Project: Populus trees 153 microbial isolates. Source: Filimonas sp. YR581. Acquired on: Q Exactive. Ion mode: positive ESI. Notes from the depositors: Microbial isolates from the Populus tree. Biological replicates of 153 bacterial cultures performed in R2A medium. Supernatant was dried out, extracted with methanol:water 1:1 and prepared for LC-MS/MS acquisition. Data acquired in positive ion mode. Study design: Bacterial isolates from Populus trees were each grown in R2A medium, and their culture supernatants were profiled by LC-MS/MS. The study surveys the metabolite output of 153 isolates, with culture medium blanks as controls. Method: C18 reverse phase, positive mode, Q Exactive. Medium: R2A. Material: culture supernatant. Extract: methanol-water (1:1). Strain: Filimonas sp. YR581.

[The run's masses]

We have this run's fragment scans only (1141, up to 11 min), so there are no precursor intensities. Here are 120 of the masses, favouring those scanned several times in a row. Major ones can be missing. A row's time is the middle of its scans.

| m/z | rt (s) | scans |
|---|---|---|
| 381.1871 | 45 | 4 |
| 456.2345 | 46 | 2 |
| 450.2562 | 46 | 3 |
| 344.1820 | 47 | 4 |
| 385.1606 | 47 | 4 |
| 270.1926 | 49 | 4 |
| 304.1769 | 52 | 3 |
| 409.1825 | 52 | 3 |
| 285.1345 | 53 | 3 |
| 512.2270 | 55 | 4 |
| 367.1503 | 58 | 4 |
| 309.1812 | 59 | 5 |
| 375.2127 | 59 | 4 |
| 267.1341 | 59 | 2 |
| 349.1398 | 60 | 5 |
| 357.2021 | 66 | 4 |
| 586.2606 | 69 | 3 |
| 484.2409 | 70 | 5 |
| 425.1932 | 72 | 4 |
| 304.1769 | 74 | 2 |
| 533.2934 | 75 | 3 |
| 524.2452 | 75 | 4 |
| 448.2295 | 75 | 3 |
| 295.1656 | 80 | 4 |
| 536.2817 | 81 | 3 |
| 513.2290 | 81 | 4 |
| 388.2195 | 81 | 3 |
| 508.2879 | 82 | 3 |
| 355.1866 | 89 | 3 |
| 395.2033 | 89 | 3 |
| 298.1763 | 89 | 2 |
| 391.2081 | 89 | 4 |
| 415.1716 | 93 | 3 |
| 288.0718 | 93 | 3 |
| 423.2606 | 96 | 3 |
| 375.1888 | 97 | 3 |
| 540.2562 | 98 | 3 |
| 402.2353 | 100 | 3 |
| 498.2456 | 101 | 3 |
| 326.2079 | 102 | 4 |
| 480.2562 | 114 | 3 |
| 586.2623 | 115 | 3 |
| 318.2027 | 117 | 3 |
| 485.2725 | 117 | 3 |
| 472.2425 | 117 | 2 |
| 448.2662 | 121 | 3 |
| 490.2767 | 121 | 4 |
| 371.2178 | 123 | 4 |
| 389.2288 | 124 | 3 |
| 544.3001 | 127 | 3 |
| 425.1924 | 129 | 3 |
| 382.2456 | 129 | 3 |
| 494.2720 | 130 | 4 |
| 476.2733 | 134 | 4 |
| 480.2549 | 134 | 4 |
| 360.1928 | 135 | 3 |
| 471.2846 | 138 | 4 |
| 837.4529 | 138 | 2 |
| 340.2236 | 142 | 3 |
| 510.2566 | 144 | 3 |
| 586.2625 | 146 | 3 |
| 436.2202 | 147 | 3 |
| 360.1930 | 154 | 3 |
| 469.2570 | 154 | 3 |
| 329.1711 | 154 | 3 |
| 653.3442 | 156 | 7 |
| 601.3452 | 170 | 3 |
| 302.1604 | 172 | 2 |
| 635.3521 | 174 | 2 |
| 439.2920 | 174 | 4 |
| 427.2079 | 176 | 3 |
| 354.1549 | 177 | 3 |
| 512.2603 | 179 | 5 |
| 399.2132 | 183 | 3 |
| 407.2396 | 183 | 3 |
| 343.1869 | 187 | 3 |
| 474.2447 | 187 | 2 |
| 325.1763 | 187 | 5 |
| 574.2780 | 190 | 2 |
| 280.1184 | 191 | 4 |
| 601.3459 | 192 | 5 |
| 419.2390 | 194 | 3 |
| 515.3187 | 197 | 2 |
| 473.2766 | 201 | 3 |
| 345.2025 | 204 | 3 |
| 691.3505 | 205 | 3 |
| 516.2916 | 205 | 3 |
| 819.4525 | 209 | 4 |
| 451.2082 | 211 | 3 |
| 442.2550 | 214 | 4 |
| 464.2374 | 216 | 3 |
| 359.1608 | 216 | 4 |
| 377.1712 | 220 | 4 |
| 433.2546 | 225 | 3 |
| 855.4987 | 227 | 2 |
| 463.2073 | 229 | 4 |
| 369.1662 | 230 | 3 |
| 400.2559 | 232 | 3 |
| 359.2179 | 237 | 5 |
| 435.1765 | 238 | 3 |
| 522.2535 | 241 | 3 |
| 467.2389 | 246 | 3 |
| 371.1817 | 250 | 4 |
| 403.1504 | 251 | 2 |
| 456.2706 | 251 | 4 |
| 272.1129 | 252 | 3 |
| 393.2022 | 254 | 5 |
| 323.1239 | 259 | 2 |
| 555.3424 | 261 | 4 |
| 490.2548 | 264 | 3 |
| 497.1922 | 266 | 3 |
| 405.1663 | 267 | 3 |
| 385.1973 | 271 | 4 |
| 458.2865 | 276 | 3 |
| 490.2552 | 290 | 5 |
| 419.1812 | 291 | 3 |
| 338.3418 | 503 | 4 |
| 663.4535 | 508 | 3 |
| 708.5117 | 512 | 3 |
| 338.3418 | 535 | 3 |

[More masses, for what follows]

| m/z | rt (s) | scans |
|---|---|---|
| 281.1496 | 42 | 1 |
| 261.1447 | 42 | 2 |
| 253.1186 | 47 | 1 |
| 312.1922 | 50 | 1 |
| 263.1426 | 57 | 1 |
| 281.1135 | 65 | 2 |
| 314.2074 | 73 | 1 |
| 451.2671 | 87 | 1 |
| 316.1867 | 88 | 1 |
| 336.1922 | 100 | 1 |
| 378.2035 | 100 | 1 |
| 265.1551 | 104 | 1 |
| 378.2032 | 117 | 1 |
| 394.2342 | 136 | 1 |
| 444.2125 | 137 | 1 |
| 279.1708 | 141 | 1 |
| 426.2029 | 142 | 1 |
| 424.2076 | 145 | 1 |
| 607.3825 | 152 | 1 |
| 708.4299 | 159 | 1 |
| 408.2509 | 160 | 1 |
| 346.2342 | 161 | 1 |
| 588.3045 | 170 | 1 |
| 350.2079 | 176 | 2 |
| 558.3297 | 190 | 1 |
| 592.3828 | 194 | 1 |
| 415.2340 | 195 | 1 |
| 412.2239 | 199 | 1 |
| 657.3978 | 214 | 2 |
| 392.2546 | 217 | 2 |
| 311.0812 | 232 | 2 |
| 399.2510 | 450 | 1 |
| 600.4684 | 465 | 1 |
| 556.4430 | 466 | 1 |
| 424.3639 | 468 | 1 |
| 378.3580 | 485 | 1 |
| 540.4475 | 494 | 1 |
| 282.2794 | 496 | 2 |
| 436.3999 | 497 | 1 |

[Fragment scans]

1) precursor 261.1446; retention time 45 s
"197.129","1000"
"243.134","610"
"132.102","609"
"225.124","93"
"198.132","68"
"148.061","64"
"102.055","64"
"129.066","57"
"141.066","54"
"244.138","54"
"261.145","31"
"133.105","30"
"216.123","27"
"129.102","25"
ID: Tentatively Glu-Leu, CC(C)CC(NC(=O)C(N)CCC(=O)O)C(=O)O or a related isomer (C11H20N2O5, [M+H]+). Estimated probability 0.50.
Fragment ions:
102.055: C4H8NO2+ (C7H13NO3 lost)
129.066: C5H9N2O2+ (C6H12O3 lost)
132.102: C6H14NO2+ (C5H7NO3 lost)
141.066: C6H9N2O2+ (C5H12O3 lost)
148.061: C5H10NO4+ (C6H11NO lost)
197.129: C10H17N2O2+ (CH2O2 + H2O lost)
225.124: C11H17N2O3+ (2 H2O lost)
243.134: C11H19N2O4+ (H2O lost)
261.145: precursor
Structure candidates for C11H20N2O5 [M+H]+, most likely first:
Glu-Leu, CC(C)CC(NC(=O)C(N)CCC(=O)O)C(=O)O 0.34
glutamylisoleucine, CCC(C)C(NC(=O)C(N)CCC(=O)O)C(=O)O 0.05
something else 0.61

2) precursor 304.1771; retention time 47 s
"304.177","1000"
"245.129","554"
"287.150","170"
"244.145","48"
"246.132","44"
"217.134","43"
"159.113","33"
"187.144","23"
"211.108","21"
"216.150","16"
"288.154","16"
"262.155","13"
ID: Tentatively N=C(N)NCCCC1NC(=O)C(Cc2ccccc2)NC1=O or a related isomer (C15H21N5O2, [M+H]+). Estimated probability 0.64. Likely class: Carboxylic acids and derivatives.
Fragment ions:
159.113: C7H15N2O2+ (C8H7N3 lost)
187.144: C9H19N2O2+ (C6H3N3 lost)
217.134: C13H17N2O+ (C2H5N3O lost)
244.145: C14H18N3O+ (CH4N2O lost)
245.129: C14H17N2O2+ (CH5N3 lost)
287.150: C15H19N4O2+ (NH3 lost)
304.177: precursor

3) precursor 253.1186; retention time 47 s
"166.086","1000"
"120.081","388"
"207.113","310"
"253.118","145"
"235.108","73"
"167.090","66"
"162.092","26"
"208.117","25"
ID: Level 3: C12H16N2O4 | [M+H]+ | Ser-phe or isomer | NC(CO)C(=O)NC(Cc1ccccc1)C(=O)O. Belongs to Organic acids and derivatives / Carboxylic acids and derivatives.
Fragment ions:
162.092: C10H12NO+ (C2H5NO3 lost)
166.086: C9H12NO2+ (C3H5NO2 lost)
207.113: C11H15N2O2+ (CH2O2 lost)
235.108: C12H15N2O3+ (H2O lost)
253.118: precursor

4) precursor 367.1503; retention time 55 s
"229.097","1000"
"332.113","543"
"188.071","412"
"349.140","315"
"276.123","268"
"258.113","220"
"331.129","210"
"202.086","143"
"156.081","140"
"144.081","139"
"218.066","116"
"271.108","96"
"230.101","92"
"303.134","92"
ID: [M+H]+ of C17H22N2O7; probably 1-beta-D-Glucopyranosyl-L-tryptophan, NC(Cc1cn(C2OC(CO)C(O)C(O)C2O)c2ccccc12)C(=O)O or a near isomer. Estimated probability 0.84.
Fragment ions:
144.081: C10H10N+
156.081: C11H10N+
188.071: C11H10NO2+ (C6H13NO5 lost)
202.086: C12H12NO2+ (C5H11NO5 lost)
218.066: C8H12NO6+ (C9H11NO lost)
229.097: C13H13N2O2+ (C4H10O5 lost)
258.113: C15H16NO3+ (C2H7NO4 lost)
271.108: C15H15N2O3+
276.123: C15H18NO4+ (C2H5NO3 lost)
303.134: C16H19N2O4+ (CH2O2 + H2O lost)
331.129: C17H19N2O5+ (2 H2O lost)
332.113: C17H18NO6+ (H2O + NH3 lost)
349.140: C17H21N2O6+ (H2O lost)

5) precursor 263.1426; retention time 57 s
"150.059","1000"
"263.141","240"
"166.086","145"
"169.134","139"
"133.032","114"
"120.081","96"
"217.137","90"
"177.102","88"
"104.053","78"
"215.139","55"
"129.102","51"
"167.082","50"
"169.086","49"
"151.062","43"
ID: Tentatively H-Ile-Met-OH, CCC(C)C(N)C(=O)NC(CCSC)C(=O)O or a related isomer (C11H22N2O3S, [M+H]+). Estimated probability 0.58. Likely class: Carboxylic acids and derivatives.
Fragment ions:
104.053: C4H10NS+ (C7H13NO3 lost)
133.032: C5H9O2S+ (C6H14N2O lost)
150.059: C5H12NO2S+ (C6H11NO lost)
166.086: C9H12NO2+
167.082: C8H11N2O2+
169.086: C9H13O3+
169.134: C9H17N2O+ (C2H6O2S lost)
177.102: C10H13N2O+
215.139: C10H19N2O3+ (CH4S lost)
217.137: C10H21N2OS+ (CH2O2 lost)
263.141: precursor

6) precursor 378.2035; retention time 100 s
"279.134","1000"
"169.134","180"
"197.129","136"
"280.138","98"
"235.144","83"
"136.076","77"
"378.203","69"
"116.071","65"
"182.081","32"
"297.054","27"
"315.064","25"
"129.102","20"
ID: Tentatively Val-Pro-Tyr, CC(C)C(N)C(=O)N1CCCC1C(=O)NC(Cc1ccc(O)cc1)C(=O)O or a related isomer (C19H27N3O5, [M+H]+). Estimated probability 0.65. Likely class: Carboxylic acids and derivatives.
Fragment ions:
116.071: C5H10NO2+
136.076: C8H10NO+
169.134: C9H17N2O+
197.129: C10H17N2O2+ (C9H11NO3 lost)
235.144: C13H19N2O2+ (C6H9NO3 lost)
279.134: C14H19N2O4+ (C5H9NO lost)
378.203: precursor

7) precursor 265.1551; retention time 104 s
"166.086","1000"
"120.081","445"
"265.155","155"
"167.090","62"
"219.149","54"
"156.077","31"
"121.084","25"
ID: Tentatively 2-(5-aminopentanoylamino)-3-phenylpropanoic acid, NCCCCC(=O)NC(Cc1ccccc1)C(=O)O or a related isomer (C14H20N2O3, [M+H]+). Estimated probability 0.51. Likely class: Carboxylic acids and derivatives.
Fragment ions:
166.086: C9H12NO2+ (C5H9NO lost)
219.149: C13H19N2O+ (CH2O2 lost)
265.155: precursor
Structure candidates for C14H20N2O3 [M+H]+, most likely first:
2-(5-aminopentanoylamino)-3-phenylpropanoic acid, NCCCCC(=O)NC(Cc1ccccc1)C(=O)O 0.13
2-(4-aminopentanoylamino)-3-phenylpropanoic acid, CC(N)CCC(=O)NC(Cc1ccccc1)C(=O)O 0.11
2-[(4-amino-2-methylbutanoyl)amino]-3-phenylpropanoic acid, CC(CCN)C(=O)NC(Cc1ccccc1)C(=O)O 0.04
something else 0.72

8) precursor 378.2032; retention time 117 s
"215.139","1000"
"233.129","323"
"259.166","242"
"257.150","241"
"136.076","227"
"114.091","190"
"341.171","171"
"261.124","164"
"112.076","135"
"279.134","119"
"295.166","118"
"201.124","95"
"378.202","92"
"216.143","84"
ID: Tentatively Tyr-Pro-Val, CC(C)C(NC(=O)C1CCCN1C(=O)C(N)Cc1ccc(O)cc1)C(=O)O or a related isomer (C19H27N3O5, [M+H]+). Estimated probability 0.51.
Fragment ions:
112.076: C6H10NO+
114.091: C6H12NO+
136.076: C8H10NO+
201.124: C9H17N2O3+ (C10H11NO2 lost)
215.139: C10H19N2O3+ (C9H9NO2 lost)
233.129: C13H17N2O2+ (C6H11NO3 lost)
257.150: C12H21N2O4+ (C7H7NO lost)
259.166: C12H23N2O4+ (C7H5NO lost)
261.124: C14H17N2O3+ (C5H11NO2 lost)
279.134: C14H19N2O4+ (C5H9NO lost)
295.166: C15H23N2O4+ (C4H5NO lost)
378.202: precursor
Structure candidates for C19H27N3O5 [M+H]+, most likely first:
Tyr-Pro-Val, CC(C)C(NC(=O)C1CCCN1C(=O)C(N)Cc1ccc(O)cc1)C(=O)O 0.14
something else 0.86

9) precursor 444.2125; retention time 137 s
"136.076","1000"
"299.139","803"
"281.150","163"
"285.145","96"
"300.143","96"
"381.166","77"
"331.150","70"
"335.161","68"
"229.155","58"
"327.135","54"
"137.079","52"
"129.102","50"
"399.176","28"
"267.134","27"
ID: Tentatively Tyr-Tyr-Val, CC(C)C(NC(=O)C(Cc1ccc(O)cc1)NC(=O)C(N)Cc1ccc(O)cc1)C(=O)O or a related isomer (C23H29N3O6, [M+H]+). Estimated probability 0.53.
Fragment ions:
136.076: C8H10NO+
229.155: C11H21N2O3+
281.150: C14H21N2O4+ (C9H9NO2 lost)
285.145: C13H21N2O5+ (C10H9NO lost)
299.139: C17H19N2O3+ (C6H11NO3 lost)
327.135: C18H19N2O4+ (C5H11NO2 lost)
335.161: C17H23N2O5+ (C6H7NO lost)

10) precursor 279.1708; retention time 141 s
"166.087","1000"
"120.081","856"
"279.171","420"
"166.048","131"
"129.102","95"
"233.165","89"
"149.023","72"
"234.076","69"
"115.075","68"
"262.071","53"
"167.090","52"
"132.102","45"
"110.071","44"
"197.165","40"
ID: Tentatively H-Leu-Phe-OH, CC(C)CC(N)C(=O)NC(Cc1ccccc1)C(=O)O or a related isomer (C15H22N2O3, [M+H]+). Estimated probability 0.57. Likely class: Carboxylic acids and derivatives.
Fragment ions:
115.075: C6H11O2+ (C9H12N2O lost)
132.102: C6H14NO2+ (C9H9NO lost)
149.023: C8H5O3+ (C7H18N2 lost)
166.087: C9H12NO2+ (C6H11NO lost)
233.165: C14H21N2O+ (CH2O2 lost)
279.171: precursor

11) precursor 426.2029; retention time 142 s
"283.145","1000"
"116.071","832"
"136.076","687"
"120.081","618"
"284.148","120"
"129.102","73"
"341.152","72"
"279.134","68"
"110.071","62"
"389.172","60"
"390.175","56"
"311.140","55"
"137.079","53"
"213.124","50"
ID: [M+H]+ of C23H27N3O5; probably Phe-Tyr-Pro, NC(Cc1ccccc1)C(=O)NC(Cc1ccc(O)cc1)C(=O)N1CCCC1C(=O)O or a near isomer. Estimated probability 0.73.
Fragment ions:
110.071: C5H8N3+
116.071: C5H10NO2+
136.076: C8H10NO+
213.124: C10H17N2O3+
279.134: C14H19N2O4+ (C9H9NO lost)
283.145: C17H19N2O2+ (C6H9NO3 lost)
311.140: C18H19N2O3+ (C5H9NO2 lost)

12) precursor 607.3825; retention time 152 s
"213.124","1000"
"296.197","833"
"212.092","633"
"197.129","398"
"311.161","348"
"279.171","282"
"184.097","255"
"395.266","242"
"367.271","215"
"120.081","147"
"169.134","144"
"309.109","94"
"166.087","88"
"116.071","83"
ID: Tentatively CC(C)C(NC(=O)C1CCCN1)C(=O)NC(C(=O)NC(C(=O)N1CCCC1C(=O)N1CCCC1C(=O)O)C(C)C)C(C)C or a related isomer (C30H50N6O7, [M+H]+). Estimated probability 0.60. Likely class: Polypeptides.
Fragment ions:
116.071: C5H10NO2+
166.087: C9H12NO2+
169.134: C9H17N2O+
184.097: C9H14NO3+
197.129: C10H17N2O2+
212.092: C10H14NO4+
213.124: C10H17N2O3+
279.171: C15H23N2O3+
296.197: C15H26N3O3+
367.271: C19H35N4O3+
395.266: C20H35N4O4+

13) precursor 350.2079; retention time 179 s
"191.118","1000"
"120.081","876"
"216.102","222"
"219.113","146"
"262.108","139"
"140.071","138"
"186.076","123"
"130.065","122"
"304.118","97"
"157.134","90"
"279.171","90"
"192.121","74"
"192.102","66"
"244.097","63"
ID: Tentatively Leu-Ala-Phe, CC(C)CC(N)C(=O)NC(C)C(=O)NC(Cc1ccccc1)C(=O)O or a related isomer (C18H27N3O4, [M+H]+). Estimated probability 0.51.
Fragment ions:
130.065: C9H8N+
140.071: C7H10NO2+
157.134: C8H17N2O+ (C10H11NO3 lost)
186.076: C8H12NO4+ (C10H16N2 lost)
191.118: C11H15N2O+ (C7H13NO3 lost)
192.102: C11H14NO2+ (C7H14N2O2 lost)
216.102: C13H14NO2+ (C5H14N2O2 lost)
219.113: C12H15N2O2+ (C6H13NO2 lost)
262.108: C14H16NO4+ (C4H12N2 lost)
279.171: C15H23N2O3+ (C3H5NO lost)

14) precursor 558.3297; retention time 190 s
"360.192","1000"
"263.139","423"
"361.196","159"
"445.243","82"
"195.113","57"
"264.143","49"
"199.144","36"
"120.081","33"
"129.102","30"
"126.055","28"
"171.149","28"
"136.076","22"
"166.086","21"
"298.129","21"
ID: [M+H]+ of C29H43N5O6; probably CC(C)C(N)C(=O)NC(C(=O)N1CCCC1C(=O)N1CCCC1C(=O)NC(Cc1ccccc1)C(=O)O)C(C)C or a near isomer. Estimated probability 0.77. Likely class: Polypeptides.
Fragment ions:
195.113: C10H15N2O2+
263.139: C14H19N2O3+
360.192: C19H26N3O4+ (C10H18N2O2 lost)

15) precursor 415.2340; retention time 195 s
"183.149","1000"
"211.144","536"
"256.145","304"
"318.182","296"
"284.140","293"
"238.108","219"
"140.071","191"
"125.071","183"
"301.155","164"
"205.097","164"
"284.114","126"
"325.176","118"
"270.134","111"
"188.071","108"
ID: Tentatively CC(C)CC(NC(=O)C1CCCN1)C(=O)NC(Cc1c[nH]c2ccccc12)C(=O)O or a related isomer (C22H30N4O4, [M+H]+). Estimated probability 0.51.
Fragment ions:
125.071: C6H9N2O+
140.071: C7H10NO2+
183.149: C10H19N2O+
188.071: C11H10NO2+
205.097: C11H13N2O2+
211.144: C11H19N2O2+
238.108: C12H16NO4+ (C10H15N3 lost)
256.145: C15H18N3O+ (C7H13NO3 lost)
284.140: C16H18N3O2+ (C6H13NO2 lost)
301.155: C17H21N2O3+ (C5H10N2O lost)
318.182: C17H24N3O3+ (C5H7NO lost)

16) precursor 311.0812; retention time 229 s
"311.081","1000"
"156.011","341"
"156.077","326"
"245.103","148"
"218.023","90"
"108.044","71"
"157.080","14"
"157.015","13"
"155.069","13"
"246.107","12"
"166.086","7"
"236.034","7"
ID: [M+H]+ of Sulfadimethoxine (C12H14N4O4S); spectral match. COc1cc(NS(=O)(=O)c2ccc(N)cc2)nc(OC)n1.
Fragment ions:
108.044: C6H6NO+
156.011: C6H6NO2S+ (*S(=O)(=O)c1ccc(N)cc1)
156.077: C6H10N3O2+ (*Nc1cc(OC)nc(OC)n1)
218.023: C6H8N3O4S+ (*S(=O)(=O)Nc1cc(OC)nc(OC)n1)
245.103: C12H13N4O2+ (H2O2S lost)
311.081: precursor

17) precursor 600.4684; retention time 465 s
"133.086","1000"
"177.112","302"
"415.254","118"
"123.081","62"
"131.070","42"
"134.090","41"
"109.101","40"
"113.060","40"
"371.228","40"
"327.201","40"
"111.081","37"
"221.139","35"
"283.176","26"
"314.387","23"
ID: [M+NH4]+ of C30H62O10; probably Polidocanol, CCCCCCCCCCCCOCCOCCOCCOCCOCCOCCOCCOCCOCCO or a near isomer. Estimated probability 0.75. Likely class: Organooxygen compounds.
Fragment ions:
109.101: C8H13+
113.060: C6H9O2+
123.081: C8H11O+
131.070: C6H11O3+
133.086: C6H13O3+
177.112: C8H17O4+
371.228: C16H35O9+
415.254: C18H39O10+ (C12H27N lost)

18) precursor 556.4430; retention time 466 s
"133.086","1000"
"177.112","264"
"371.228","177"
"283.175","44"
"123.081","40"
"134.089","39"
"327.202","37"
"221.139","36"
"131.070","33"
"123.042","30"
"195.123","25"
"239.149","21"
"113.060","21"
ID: Tentatively Octaethylene glycol monododecyl ether, CCCCCCCCCCCCOCCOCCOCCOCCOCCOCCOCCOCCO or a related isomer (C28H58O9, [M+NH4]+). Estimated probability 0.68. Likely class: Organooxygen compounds.
Fragment ions:
123.081: C8H11O+
133.086: C6H13O3+
177.112: C8H17O4+
283.175: C12H27O7+
371.228: C16H35O9+ (C12H27N lost)

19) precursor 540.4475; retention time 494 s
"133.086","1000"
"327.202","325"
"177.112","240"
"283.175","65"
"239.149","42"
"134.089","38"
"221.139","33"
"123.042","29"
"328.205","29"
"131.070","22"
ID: Tentatively CCCCCCCCCCCCCCOCCOCCOCCOCCOCCOCCOCCO or a related isomer (C28H58O8, [M+NH4]+). Estimated probability 0.51.
Fragment ions:
239.149: C10H23O6+
283.175: C12H27O7+
327.202: C14H31O8+

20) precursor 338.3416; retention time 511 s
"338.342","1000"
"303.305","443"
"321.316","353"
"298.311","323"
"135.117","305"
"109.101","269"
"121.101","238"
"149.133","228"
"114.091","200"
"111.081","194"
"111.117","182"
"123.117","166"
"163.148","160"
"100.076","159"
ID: Level 3: C22H43NO | [M+H]+ | FA 22:1 amide or isomer. Belongs to fatty acid amide.
Fragment ions:
109.101: C8H13+
111.117: C8H15+
114.091: C6H12NO+
121.101: C9H13+
123.117: C9H15+
135.117: C10H15+
149.133: C11H17+
163.148: C12H19+
303.305: C22H39+ (H2O + NH3 lost)
321.316: C22H41O+ (NH3 lost)
338.342: precursor

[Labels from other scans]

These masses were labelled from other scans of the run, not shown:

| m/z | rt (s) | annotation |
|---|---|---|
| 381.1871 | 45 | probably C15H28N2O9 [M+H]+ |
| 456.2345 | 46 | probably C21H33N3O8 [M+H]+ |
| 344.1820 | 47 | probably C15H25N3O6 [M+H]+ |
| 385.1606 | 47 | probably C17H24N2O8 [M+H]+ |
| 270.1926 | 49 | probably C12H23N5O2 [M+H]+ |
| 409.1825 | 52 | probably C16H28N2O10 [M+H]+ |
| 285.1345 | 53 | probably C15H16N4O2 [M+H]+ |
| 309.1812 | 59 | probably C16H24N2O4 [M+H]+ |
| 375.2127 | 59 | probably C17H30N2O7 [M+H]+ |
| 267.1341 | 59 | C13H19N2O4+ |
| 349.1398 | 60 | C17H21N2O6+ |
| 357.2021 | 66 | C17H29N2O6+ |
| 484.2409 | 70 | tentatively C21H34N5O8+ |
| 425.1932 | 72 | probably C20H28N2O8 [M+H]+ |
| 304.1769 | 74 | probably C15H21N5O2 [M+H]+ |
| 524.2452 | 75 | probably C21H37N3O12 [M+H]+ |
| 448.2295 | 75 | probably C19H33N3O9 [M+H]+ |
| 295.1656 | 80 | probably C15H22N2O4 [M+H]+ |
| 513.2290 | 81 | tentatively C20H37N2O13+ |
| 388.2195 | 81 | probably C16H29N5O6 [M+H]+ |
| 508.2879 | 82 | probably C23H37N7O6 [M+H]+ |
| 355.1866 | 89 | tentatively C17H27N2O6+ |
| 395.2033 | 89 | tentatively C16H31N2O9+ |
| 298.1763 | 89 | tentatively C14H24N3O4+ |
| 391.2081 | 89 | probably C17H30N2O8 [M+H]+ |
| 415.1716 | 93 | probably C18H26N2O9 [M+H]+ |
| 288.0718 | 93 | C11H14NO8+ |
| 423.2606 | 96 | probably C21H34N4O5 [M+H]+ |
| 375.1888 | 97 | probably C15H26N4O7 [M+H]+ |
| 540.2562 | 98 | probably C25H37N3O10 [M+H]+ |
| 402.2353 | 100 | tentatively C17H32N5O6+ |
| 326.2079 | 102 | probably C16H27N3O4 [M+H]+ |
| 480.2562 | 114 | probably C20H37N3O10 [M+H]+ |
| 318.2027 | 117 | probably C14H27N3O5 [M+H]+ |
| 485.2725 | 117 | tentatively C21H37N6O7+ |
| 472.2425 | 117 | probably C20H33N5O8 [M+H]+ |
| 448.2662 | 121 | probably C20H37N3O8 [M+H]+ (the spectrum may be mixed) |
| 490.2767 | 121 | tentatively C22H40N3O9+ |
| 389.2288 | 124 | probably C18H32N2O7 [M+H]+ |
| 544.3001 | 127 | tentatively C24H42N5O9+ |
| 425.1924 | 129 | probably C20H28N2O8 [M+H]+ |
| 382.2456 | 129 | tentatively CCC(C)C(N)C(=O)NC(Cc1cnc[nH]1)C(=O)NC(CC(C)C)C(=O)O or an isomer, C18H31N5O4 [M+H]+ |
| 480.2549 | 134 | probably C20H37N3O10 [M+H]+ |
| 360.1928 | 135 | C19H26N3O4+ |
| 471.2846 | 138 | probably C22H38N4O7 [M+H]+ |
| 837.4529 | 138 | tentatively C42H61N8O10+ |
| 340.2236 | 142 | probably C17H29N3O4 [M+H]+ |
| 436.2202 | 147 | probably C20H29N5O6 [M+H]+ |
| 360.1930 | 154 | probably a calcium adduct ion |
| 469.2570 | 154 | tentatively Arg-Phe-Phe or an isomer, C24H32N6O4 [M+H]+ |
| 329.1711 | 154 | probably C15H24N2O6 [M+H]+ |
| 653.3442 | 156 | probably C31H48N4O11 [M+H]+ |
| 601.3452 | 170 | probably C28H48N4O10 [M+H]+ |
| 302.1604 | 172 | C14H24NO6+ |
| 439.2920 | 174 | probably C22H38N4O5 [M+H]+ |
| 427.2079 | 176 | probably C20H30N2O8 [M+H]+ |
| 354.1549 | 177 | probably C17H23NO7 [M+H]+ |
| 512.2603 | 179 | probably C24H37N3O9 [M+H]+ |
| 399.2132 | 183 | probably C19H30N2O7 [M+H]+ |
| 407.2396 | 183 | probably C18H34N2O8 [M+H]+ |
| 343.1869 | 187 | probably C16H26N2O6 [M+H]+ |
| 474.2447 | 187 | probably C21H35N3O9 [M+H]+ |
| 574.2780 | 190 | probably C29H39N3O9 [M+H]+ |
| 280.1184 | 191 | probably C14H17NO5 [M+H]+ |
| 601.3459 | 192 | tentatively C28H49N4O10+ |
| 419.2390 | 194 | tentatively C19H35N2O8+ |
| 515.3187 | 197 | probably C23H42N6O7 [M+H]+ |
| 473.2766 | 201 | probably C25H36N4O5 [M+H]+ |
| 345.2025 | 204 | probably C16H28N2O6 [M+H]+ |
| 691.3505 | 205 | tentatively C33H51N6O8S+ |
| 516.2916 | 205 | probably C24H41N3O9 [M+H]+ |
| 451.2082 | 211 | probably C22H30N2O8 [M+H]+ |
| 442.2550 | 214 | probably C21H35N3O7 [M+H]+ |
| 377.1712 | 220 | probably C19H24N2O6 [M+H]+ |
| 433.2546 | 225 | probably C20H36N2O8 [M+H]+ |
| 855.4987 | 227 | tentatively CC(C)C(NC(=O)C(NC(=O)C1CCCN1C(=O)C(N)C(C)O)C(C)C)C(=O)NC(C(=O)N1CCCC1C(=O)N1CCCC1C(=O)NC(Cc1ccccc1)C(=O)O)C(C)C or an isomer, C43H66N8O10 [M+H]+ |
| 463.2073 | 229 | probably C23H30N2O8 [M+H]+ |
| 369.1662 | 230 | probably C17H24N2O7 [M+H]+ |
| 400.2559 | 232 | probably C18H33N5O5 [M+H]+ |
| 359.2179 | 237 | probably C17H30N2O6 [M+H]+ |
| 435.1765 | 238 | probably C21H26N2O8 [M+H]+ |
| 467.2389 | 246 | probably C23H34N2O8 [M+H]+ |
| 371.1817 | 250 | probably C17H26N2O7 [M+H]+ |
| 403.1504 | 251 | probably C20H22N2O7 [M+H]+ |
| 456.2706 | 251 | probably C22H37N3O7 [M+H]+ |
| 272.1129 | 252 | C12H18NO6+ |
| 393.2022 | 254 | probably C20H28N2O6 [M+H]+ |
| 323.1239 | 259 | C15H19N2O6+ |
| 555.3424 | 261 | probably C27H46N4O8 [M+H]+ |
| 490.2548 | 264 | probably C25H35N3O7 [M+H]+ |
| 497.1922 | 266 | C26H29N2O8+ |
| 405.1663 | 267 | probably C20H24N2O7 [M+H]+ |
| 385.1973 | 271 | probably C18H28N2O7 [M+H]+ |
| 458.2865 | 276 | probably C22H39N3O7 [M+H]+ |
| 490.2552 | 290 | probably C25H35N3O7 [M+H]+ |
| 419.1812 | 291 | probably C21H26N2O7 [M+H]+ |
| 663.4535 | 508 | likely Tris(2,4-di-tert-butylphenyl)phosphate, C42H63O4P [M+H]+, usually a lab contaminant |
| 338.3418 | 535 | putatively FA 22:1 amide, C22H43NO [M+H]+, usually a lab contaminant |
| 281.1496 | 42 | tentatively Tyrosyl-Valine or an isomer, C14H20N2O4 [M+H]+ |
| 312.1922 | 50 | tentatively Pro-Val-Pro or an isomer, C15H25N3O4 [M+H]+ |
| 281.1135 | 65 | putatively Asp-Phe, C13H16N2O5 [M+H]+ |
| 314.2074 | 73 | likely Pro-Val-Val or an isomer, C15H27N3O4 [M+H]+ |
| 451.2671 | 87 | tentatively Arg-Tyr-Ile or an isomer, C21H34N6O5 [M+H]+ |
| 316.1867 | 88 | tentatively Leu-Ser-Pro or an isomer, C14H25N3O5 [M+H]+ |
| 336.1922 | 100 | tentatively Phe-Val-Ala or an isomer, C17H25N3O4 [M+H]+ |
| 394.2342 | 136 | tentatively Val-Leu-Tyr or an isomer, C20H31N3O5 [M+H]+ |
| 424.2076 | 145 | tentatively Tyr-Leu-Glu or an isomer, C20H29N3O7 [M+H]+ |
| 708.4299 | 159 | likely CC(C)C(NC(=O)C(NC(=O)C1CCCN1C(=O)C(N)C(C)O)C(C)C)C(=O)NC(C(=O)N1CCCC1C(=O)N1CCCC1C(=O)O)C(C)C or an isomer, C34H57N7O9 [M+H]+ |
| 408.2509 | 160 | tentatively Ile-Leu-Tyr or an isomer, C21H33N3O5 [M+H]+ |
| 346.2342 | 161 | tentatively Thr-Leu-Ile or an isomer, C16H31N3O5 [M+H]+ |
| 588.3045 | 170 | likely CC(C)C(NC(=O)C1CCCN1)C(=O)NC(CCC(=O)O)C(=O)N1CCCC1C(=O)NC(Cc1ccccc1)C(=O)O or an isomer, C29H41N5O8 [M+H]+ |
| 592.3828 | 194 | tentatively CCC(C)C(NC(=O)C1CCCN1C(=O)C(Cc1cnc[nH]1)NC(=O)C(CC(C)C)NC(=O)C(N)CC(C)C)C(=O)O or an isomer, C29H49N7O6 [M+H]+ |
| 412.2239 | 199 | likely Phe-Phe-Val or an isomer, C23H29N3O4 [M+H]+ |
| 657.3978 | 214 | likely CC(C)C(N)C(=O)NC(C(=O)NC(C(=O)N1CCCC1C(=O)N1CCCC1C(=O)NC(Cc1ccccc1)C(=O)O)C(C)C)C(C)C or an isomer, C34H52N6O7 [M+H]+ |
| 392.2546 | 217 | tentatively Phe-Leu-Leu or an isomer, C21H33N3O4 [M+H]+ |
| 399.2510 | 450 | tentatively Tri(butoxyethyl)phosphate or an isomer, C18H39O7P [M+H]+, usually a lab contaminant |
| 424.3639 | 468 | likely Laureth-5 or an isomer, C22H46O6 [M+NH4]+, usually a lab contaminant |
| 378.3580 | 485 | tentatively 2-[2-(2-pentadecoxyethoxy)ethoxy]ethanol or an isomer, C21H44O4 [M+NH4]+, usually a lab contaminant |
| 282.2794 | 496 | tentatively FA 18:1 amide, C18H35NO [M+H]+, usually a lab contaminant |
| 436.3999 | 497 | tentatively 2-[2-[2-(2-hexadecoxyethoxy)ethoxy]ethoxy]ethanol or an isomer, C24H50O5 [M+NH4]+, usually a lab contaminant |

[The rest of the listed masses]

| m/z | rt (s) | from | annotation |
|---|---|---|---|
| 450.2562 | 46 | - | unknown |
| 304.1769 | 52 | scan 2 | tentatively N=C(N)NCCCC1NC(=O)C(Cc2ccccc2)NC1=O or an isomer, C15H21N5O2 [M+H]+ |
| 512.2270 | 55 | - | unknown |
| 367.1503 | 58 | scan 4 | likely 1-beta-D-Glucopyranosyl-L-tryptophan or an isomer, C17H22N2O7 [M+H]+ |
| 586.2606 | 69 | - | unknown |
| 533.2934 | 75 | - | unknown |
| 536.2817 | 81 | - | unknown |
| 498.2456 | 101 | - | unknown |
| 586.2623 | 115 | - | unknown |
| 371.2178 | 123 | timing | probably [M+H-H2O]+ of the molecule that gives 389.2288 (C18H32N2O7) |
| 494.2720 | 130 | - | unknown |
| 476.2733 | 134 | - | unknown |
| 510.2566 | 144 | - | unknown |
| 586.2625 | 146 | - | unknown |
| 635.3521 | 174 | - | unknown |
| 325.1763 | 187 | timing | probably [M+H-H2O]+ of the molecule that gives 343.1869 (C16H26N2O6) |
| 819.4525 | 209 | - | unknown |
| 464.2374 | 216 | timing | probably [M+Na]+ of the molecule that gives 442.2550 (C21H35N3O7) |
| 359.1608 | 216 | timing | probably [M+H-H2O]+ of the molecule that gives 377.1712 (C19H24N2O6) |
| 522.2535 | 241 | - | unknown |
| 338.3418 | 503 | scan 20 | tentatively FA 22:1 amide or an isomer, C22H43NO [M+H]+, usually a lab contaminant |
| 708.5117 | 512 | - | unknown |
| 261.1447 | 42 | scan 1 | tentatively Glu-Leu or an isomer, C11H20N2O5 [M+H]+ |
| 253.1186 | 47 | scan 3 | tentatively Ser-phe or an isomer, C12H16N2O4 [M+H]+ |
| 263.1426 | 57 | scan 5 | tentatively H-Ile-Met-OH or an isomer, C11H22N2O3S [M+H]+ |
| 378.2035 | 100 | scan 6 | tentatively Val-Pro-Tyr or an isomer, C19H27N3O5 [M+H]+ |
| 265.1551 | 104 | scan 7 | tentatively 2-(5-aminopentanoylamino)-3-phenylpropanoic acid or an isomer, C14H20N2O3 [M+H]+ |
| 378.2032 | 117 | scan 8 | tentatively Tyr-Pro-Val or an isomer, C19H27N3O5 [M+H]+ |
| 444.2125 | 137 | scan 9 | tentatively Tyr-Tyr-Val or an isomer, C23H29N3O6 [M+H]+ |
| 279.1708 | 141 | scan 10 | tentatively H-Leu-Phe-OH or an isomer, C15H22N2O3 [M+H]+ |
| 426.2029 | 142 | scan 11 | likely Phe-Tyr-Pro or an isomer, C23H27N3O5 [M+H]+ |
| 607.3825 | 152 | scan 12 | tentatively CC(C)C(NC(=O)C1CCCN1)C(=O)NC(C(=O)NC(C(=O)N1CCCC1C(=O)N1CCCC1C(=O)O)C(C)C)C(C)C or an isomer, C30H50N6O7 [M+H]+ |
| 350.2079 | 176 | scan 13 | tentatively Leu-Ala-Phe or an isomer, C18H27N3O4 [M+H]+ |
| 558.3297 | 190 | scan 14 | likely CC(C)C(N)C(=O)NC(C(=O)N1CCCC1C(=O)N1CCCC1C(=O)NC(Cc1ccccc1)C(=O)O)C(C)C or an isomer, C29H43N5O6 [M+H]+ |
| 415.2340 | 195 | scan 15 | tentatively CC(C)CC(NC(=O)C1CCCN1)C(=O)NC(Cc1c[nH]c2ccccc12)C(=O)O or an isomer, C22H30N4O4 [M+H]+ |
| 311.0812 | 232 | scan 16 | putatively Sulfadimethoxine, C12H14N4O4S [M+H]+, often an added standard |
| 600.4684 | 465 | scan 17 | likely Polidocanol or an isomer, C30H62O10 [M+NH4]+, usually a lab contaminant |
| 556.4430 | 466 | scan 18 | tentatively Octaethylene glycol monododecyl ether or an isomer, C28H58O9 [M+NH4]+, usually a lab contaminant |
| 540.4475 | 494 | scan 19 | tentatively CCCCCCCCCCCCCCOCCOCCOCCOCCOCCOCCOCCO or an isomer, C28H58O8 [M+NH4]+, usually a lab contaminant |

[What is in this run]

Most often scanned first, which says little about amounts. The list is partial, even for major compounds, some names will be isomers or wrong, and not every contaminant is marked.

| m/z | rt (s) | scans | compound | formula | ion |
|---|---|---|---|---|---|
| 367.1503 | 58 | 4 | likely 1-beta-D-Glucopyranosyl-L-tryptophan or an isomer | C17H22N2O7 | [M+H]+ |
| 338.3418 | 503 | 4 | tentatively FA 22:1 amide or an isomer, usually a lab contaminant | C22H43NO | [M+H]+ |
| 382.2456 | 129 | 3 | tentatively CCC(C)C(N)C(=O)NC(Cc1cnc[nH]1)C(=O)NC(CC(C)C)C(=O)O or an isomer | C18H31N5O4 | [M+H]+ |
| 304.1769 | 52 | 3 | tentatively N=C(N)NCCCC1NC(=O)C(Cc2ccccc2)NC1=O or an isomer | C15H21N5O2 | [M+H]+ |
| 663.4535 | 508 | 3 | likely Tris(2,4-di-tert-butylphenyl)phosphate, usually a lab contaminant | C42H63O4P | [M+H]+ |
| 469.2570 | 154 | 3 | tentatively Arg-Phe-Phe or an isomer | C24H32N6O4 | [M+H]+ |
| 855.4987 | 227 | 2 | tentatively CC(C)C(NC(=O)C(NC(=O)C1CCCN1C(=O)C(N)C(C)O)C(C)C)C(=O)NC(C(=O)N1CCCC1C(=O)N1CCCC1C(=O)NC(Cc1ccccc1)C(=O)O)C(C)C or an isomer | C43H66N8O10 | [M+H]+ |
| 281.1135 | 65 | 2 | putatively Asp-Phe | C13H16N2O5 | [M+H]+ |
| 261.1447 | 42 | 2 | tentatively Glu-Leu or an isomer | C11H20N2O5 | [M+H]+ |
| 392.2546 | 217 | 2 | tentatively Phe-Leu-Leu or an isomer | C21H33N3O4 | [M+H]+ |
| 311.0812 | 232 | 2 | putatively Sulfadimethoxine, often an added standard | C12H14N4O4S | [M+H]+ |
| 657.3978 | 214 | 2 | likely CC(C)C(N)C(=O)NC(C(=O)NC(C(=O)N1CCCC1C(=O)N1CCCC1C(=O)NC(Cc1ccccc1)C(=O)O)C(C)C)C(C)C or an isomer | C34H52N6O7 | [M+H]+ |
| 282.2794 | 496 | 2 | tentatively FA 18:1 amide, usually a lab contaminant | C18H35NO | [M+H]+ |
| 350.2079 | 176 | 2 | tentatively Leu-Ala-Phe or an isomer | C18H27N3O4 | [M+H]+ |
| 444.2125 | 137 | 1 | tentatively Tyr-Tyr-Val or an isomer | C23H29N3O6 | [M+H]+ |
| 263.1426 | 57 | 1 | tentatively H-Ile-Met-OH or an isomer | C11H22N2O3S | [M+H]+ |
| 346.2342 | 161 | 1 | tentatively Thr-Leu-Ile or an isomer | C16H31N3O5 | [M+H]+ |
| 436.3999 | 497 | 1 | tentatively 2-[2-[2-(2-hexadecoxyethoxy)ethoxy]ethoxy]ethanol or an isomer, usually a lab contaminant | C24H50O5 | [M+NH4]+ |
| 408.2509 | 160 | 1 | tentatively Ile-Leu-Tyr or an isomer | C21H33N3O5 | [M+H]+ |
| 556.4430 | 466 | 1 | tentatively Octaethylene glycol monododecyl ether or an isomer, usually a lab contaminant | C28H58O9 | [M+NH4]+ |
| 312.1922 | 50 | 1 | tentatively Pro-Val-Pro or an isomer | C15H25N3O4 | [M+H]+ |
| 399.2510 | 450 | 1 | tentatively Tri(butoxyethyl)phosphate or an isomer, usually a lab contaminant | C18H39O7P | [M+H]+ |
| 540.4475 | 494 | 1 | tentatively CCCCCCCCCCCCCCOCCOCCOCCOCCOCCOCCOCCO or an isomer, usually a lab contaminant | C28H58O8 | [M+NH4]+ |
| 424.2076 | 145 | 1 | tentatively Tyr-Leu-Glu or an isomer | C20H29N3O7 | [M+H]+ |
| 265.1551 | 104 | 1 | tentatively 2-(5-aminopentanoylamino)-3-phenylpropanoic acid or an isomer | C14H20N2O3 | [M+H]+ |
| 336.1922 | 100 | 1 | tentatively Phe-Val-Ala or an isomer | C17H25N3O4 | [M+H]+ |
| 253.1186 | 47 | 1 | tentatively Ser-phe or an isomer | C12H16N2O4 | [M+H]+ |
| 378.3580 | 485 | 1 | tentatively 2-[2-(2-pentadecoxyethoxy)ethoxy]ethanol or an isomer, usually a lab contaminant | C21H44O4 | [M+NH4]+ |
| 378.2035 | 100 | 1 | tentatively Val-Pro-Tyr or an isomer | C19H27N3O5 | [M+H]+ |
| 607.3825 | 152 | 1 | tentatively CC(C)C(NC(=O)C1CCCN1)C(=O)NC(C(=O)NC(C(=O)N1CCCC1C(=O)N1CCCC1C(=O)O)C(C)C)C(C)C or an isomer | C30H50N6O7 | [M+H]+ |
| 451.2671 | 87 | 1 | tentatively Arg-Tyr-Ile or an isomer | C21H34N6O5 | [M+H]+ |
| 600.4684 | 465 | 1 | likely Polidocanol or an isomer, usually a lab contaminant | C30H62O10 | [M+NH4]+ |
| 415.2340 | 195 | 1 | tentatively CC(C)CC(NC(=O)C1CCCN1)C(=O)NC(Cc1c[nH]c2ccccc12)C(=O)O or an isomer | C22H30N4O4 | [M+H]+ |
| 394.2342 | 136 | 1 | tentatively Val-Leu-Tyr or an isomer | C20H31N3O5 | [M+H]+ |
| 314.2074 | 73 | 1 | likely Pro-Val-Val or an isomer | C15H27N3O4 | [M+H]+ |
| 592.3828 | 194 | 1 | tentatively CCC(C)C(NC(=O)C1CCCN1C(=O)C(Cc1cnc[nH]1)NC(=O)C(CC(C)C)NC(=O)C(N)CC(C)C)C(=O)O or an isomer | C29H49N7O6 | [M+H]+ |
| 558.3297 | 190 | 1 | likely CC(C)C(N)C(=O)NC(C(=O)N1CCCC1C(=O)N1CCCC1C(=O)NC(Cc1ccccc1)C(=O)O)C(C)C or an isomer | C29H43N5O6 | [M+H]+ |
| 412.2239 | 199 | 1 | likely Phe-Phe-Val or an isomer | C23H29N3O4 | [M+H]+ |
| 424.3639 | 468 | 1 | likely Laureth-5 or an isomer, usually a lab contaminant | C22H46O6 | [M+NH4]+ |
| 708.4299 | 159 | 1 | likely CC(C)C(NC(=O)C(NC(=O)C1CCCN1C(=O)C(N)C(C)O)C(C)C)C(=O)NC(C(=O)N1CCCC1C(=O)N1CCCC1C(=O)O)C(C)C or an isomer | C34H57N7O9 | [M+H]+ |
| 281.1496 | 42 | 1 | tentatively Tyrosyl-Valine or an isomer | C14H20N2O4 | [M+H]+ |
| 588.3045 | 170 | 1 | likely CC(C)C(NC(=O)C1CCCN1)C(=O)NC(CCC(=O)O)C(=O)N1CCCC1C(=O)NC(Cc1ccccc1)C(=O)O or an isomer | C29H41N5O8 | [M+H]+ |
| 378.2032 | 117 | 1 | tentatively Tyr-Pro-Val or an isomer | C19H27N3O5 | [M+H]+ |
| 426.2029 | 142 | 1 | likely Phe-Tyr-Pro or an isomer | C23H27N3O5 | [M+H]+ |
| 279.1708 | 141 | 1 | tentatively H-Leu-Phe-OH or an isomer | C15H22N2O3 | [M+H]+ |
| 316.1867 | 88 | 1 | tentatively Leu-Ser-Pro or an isomer | C14H25N3O5 | [M+H]+ |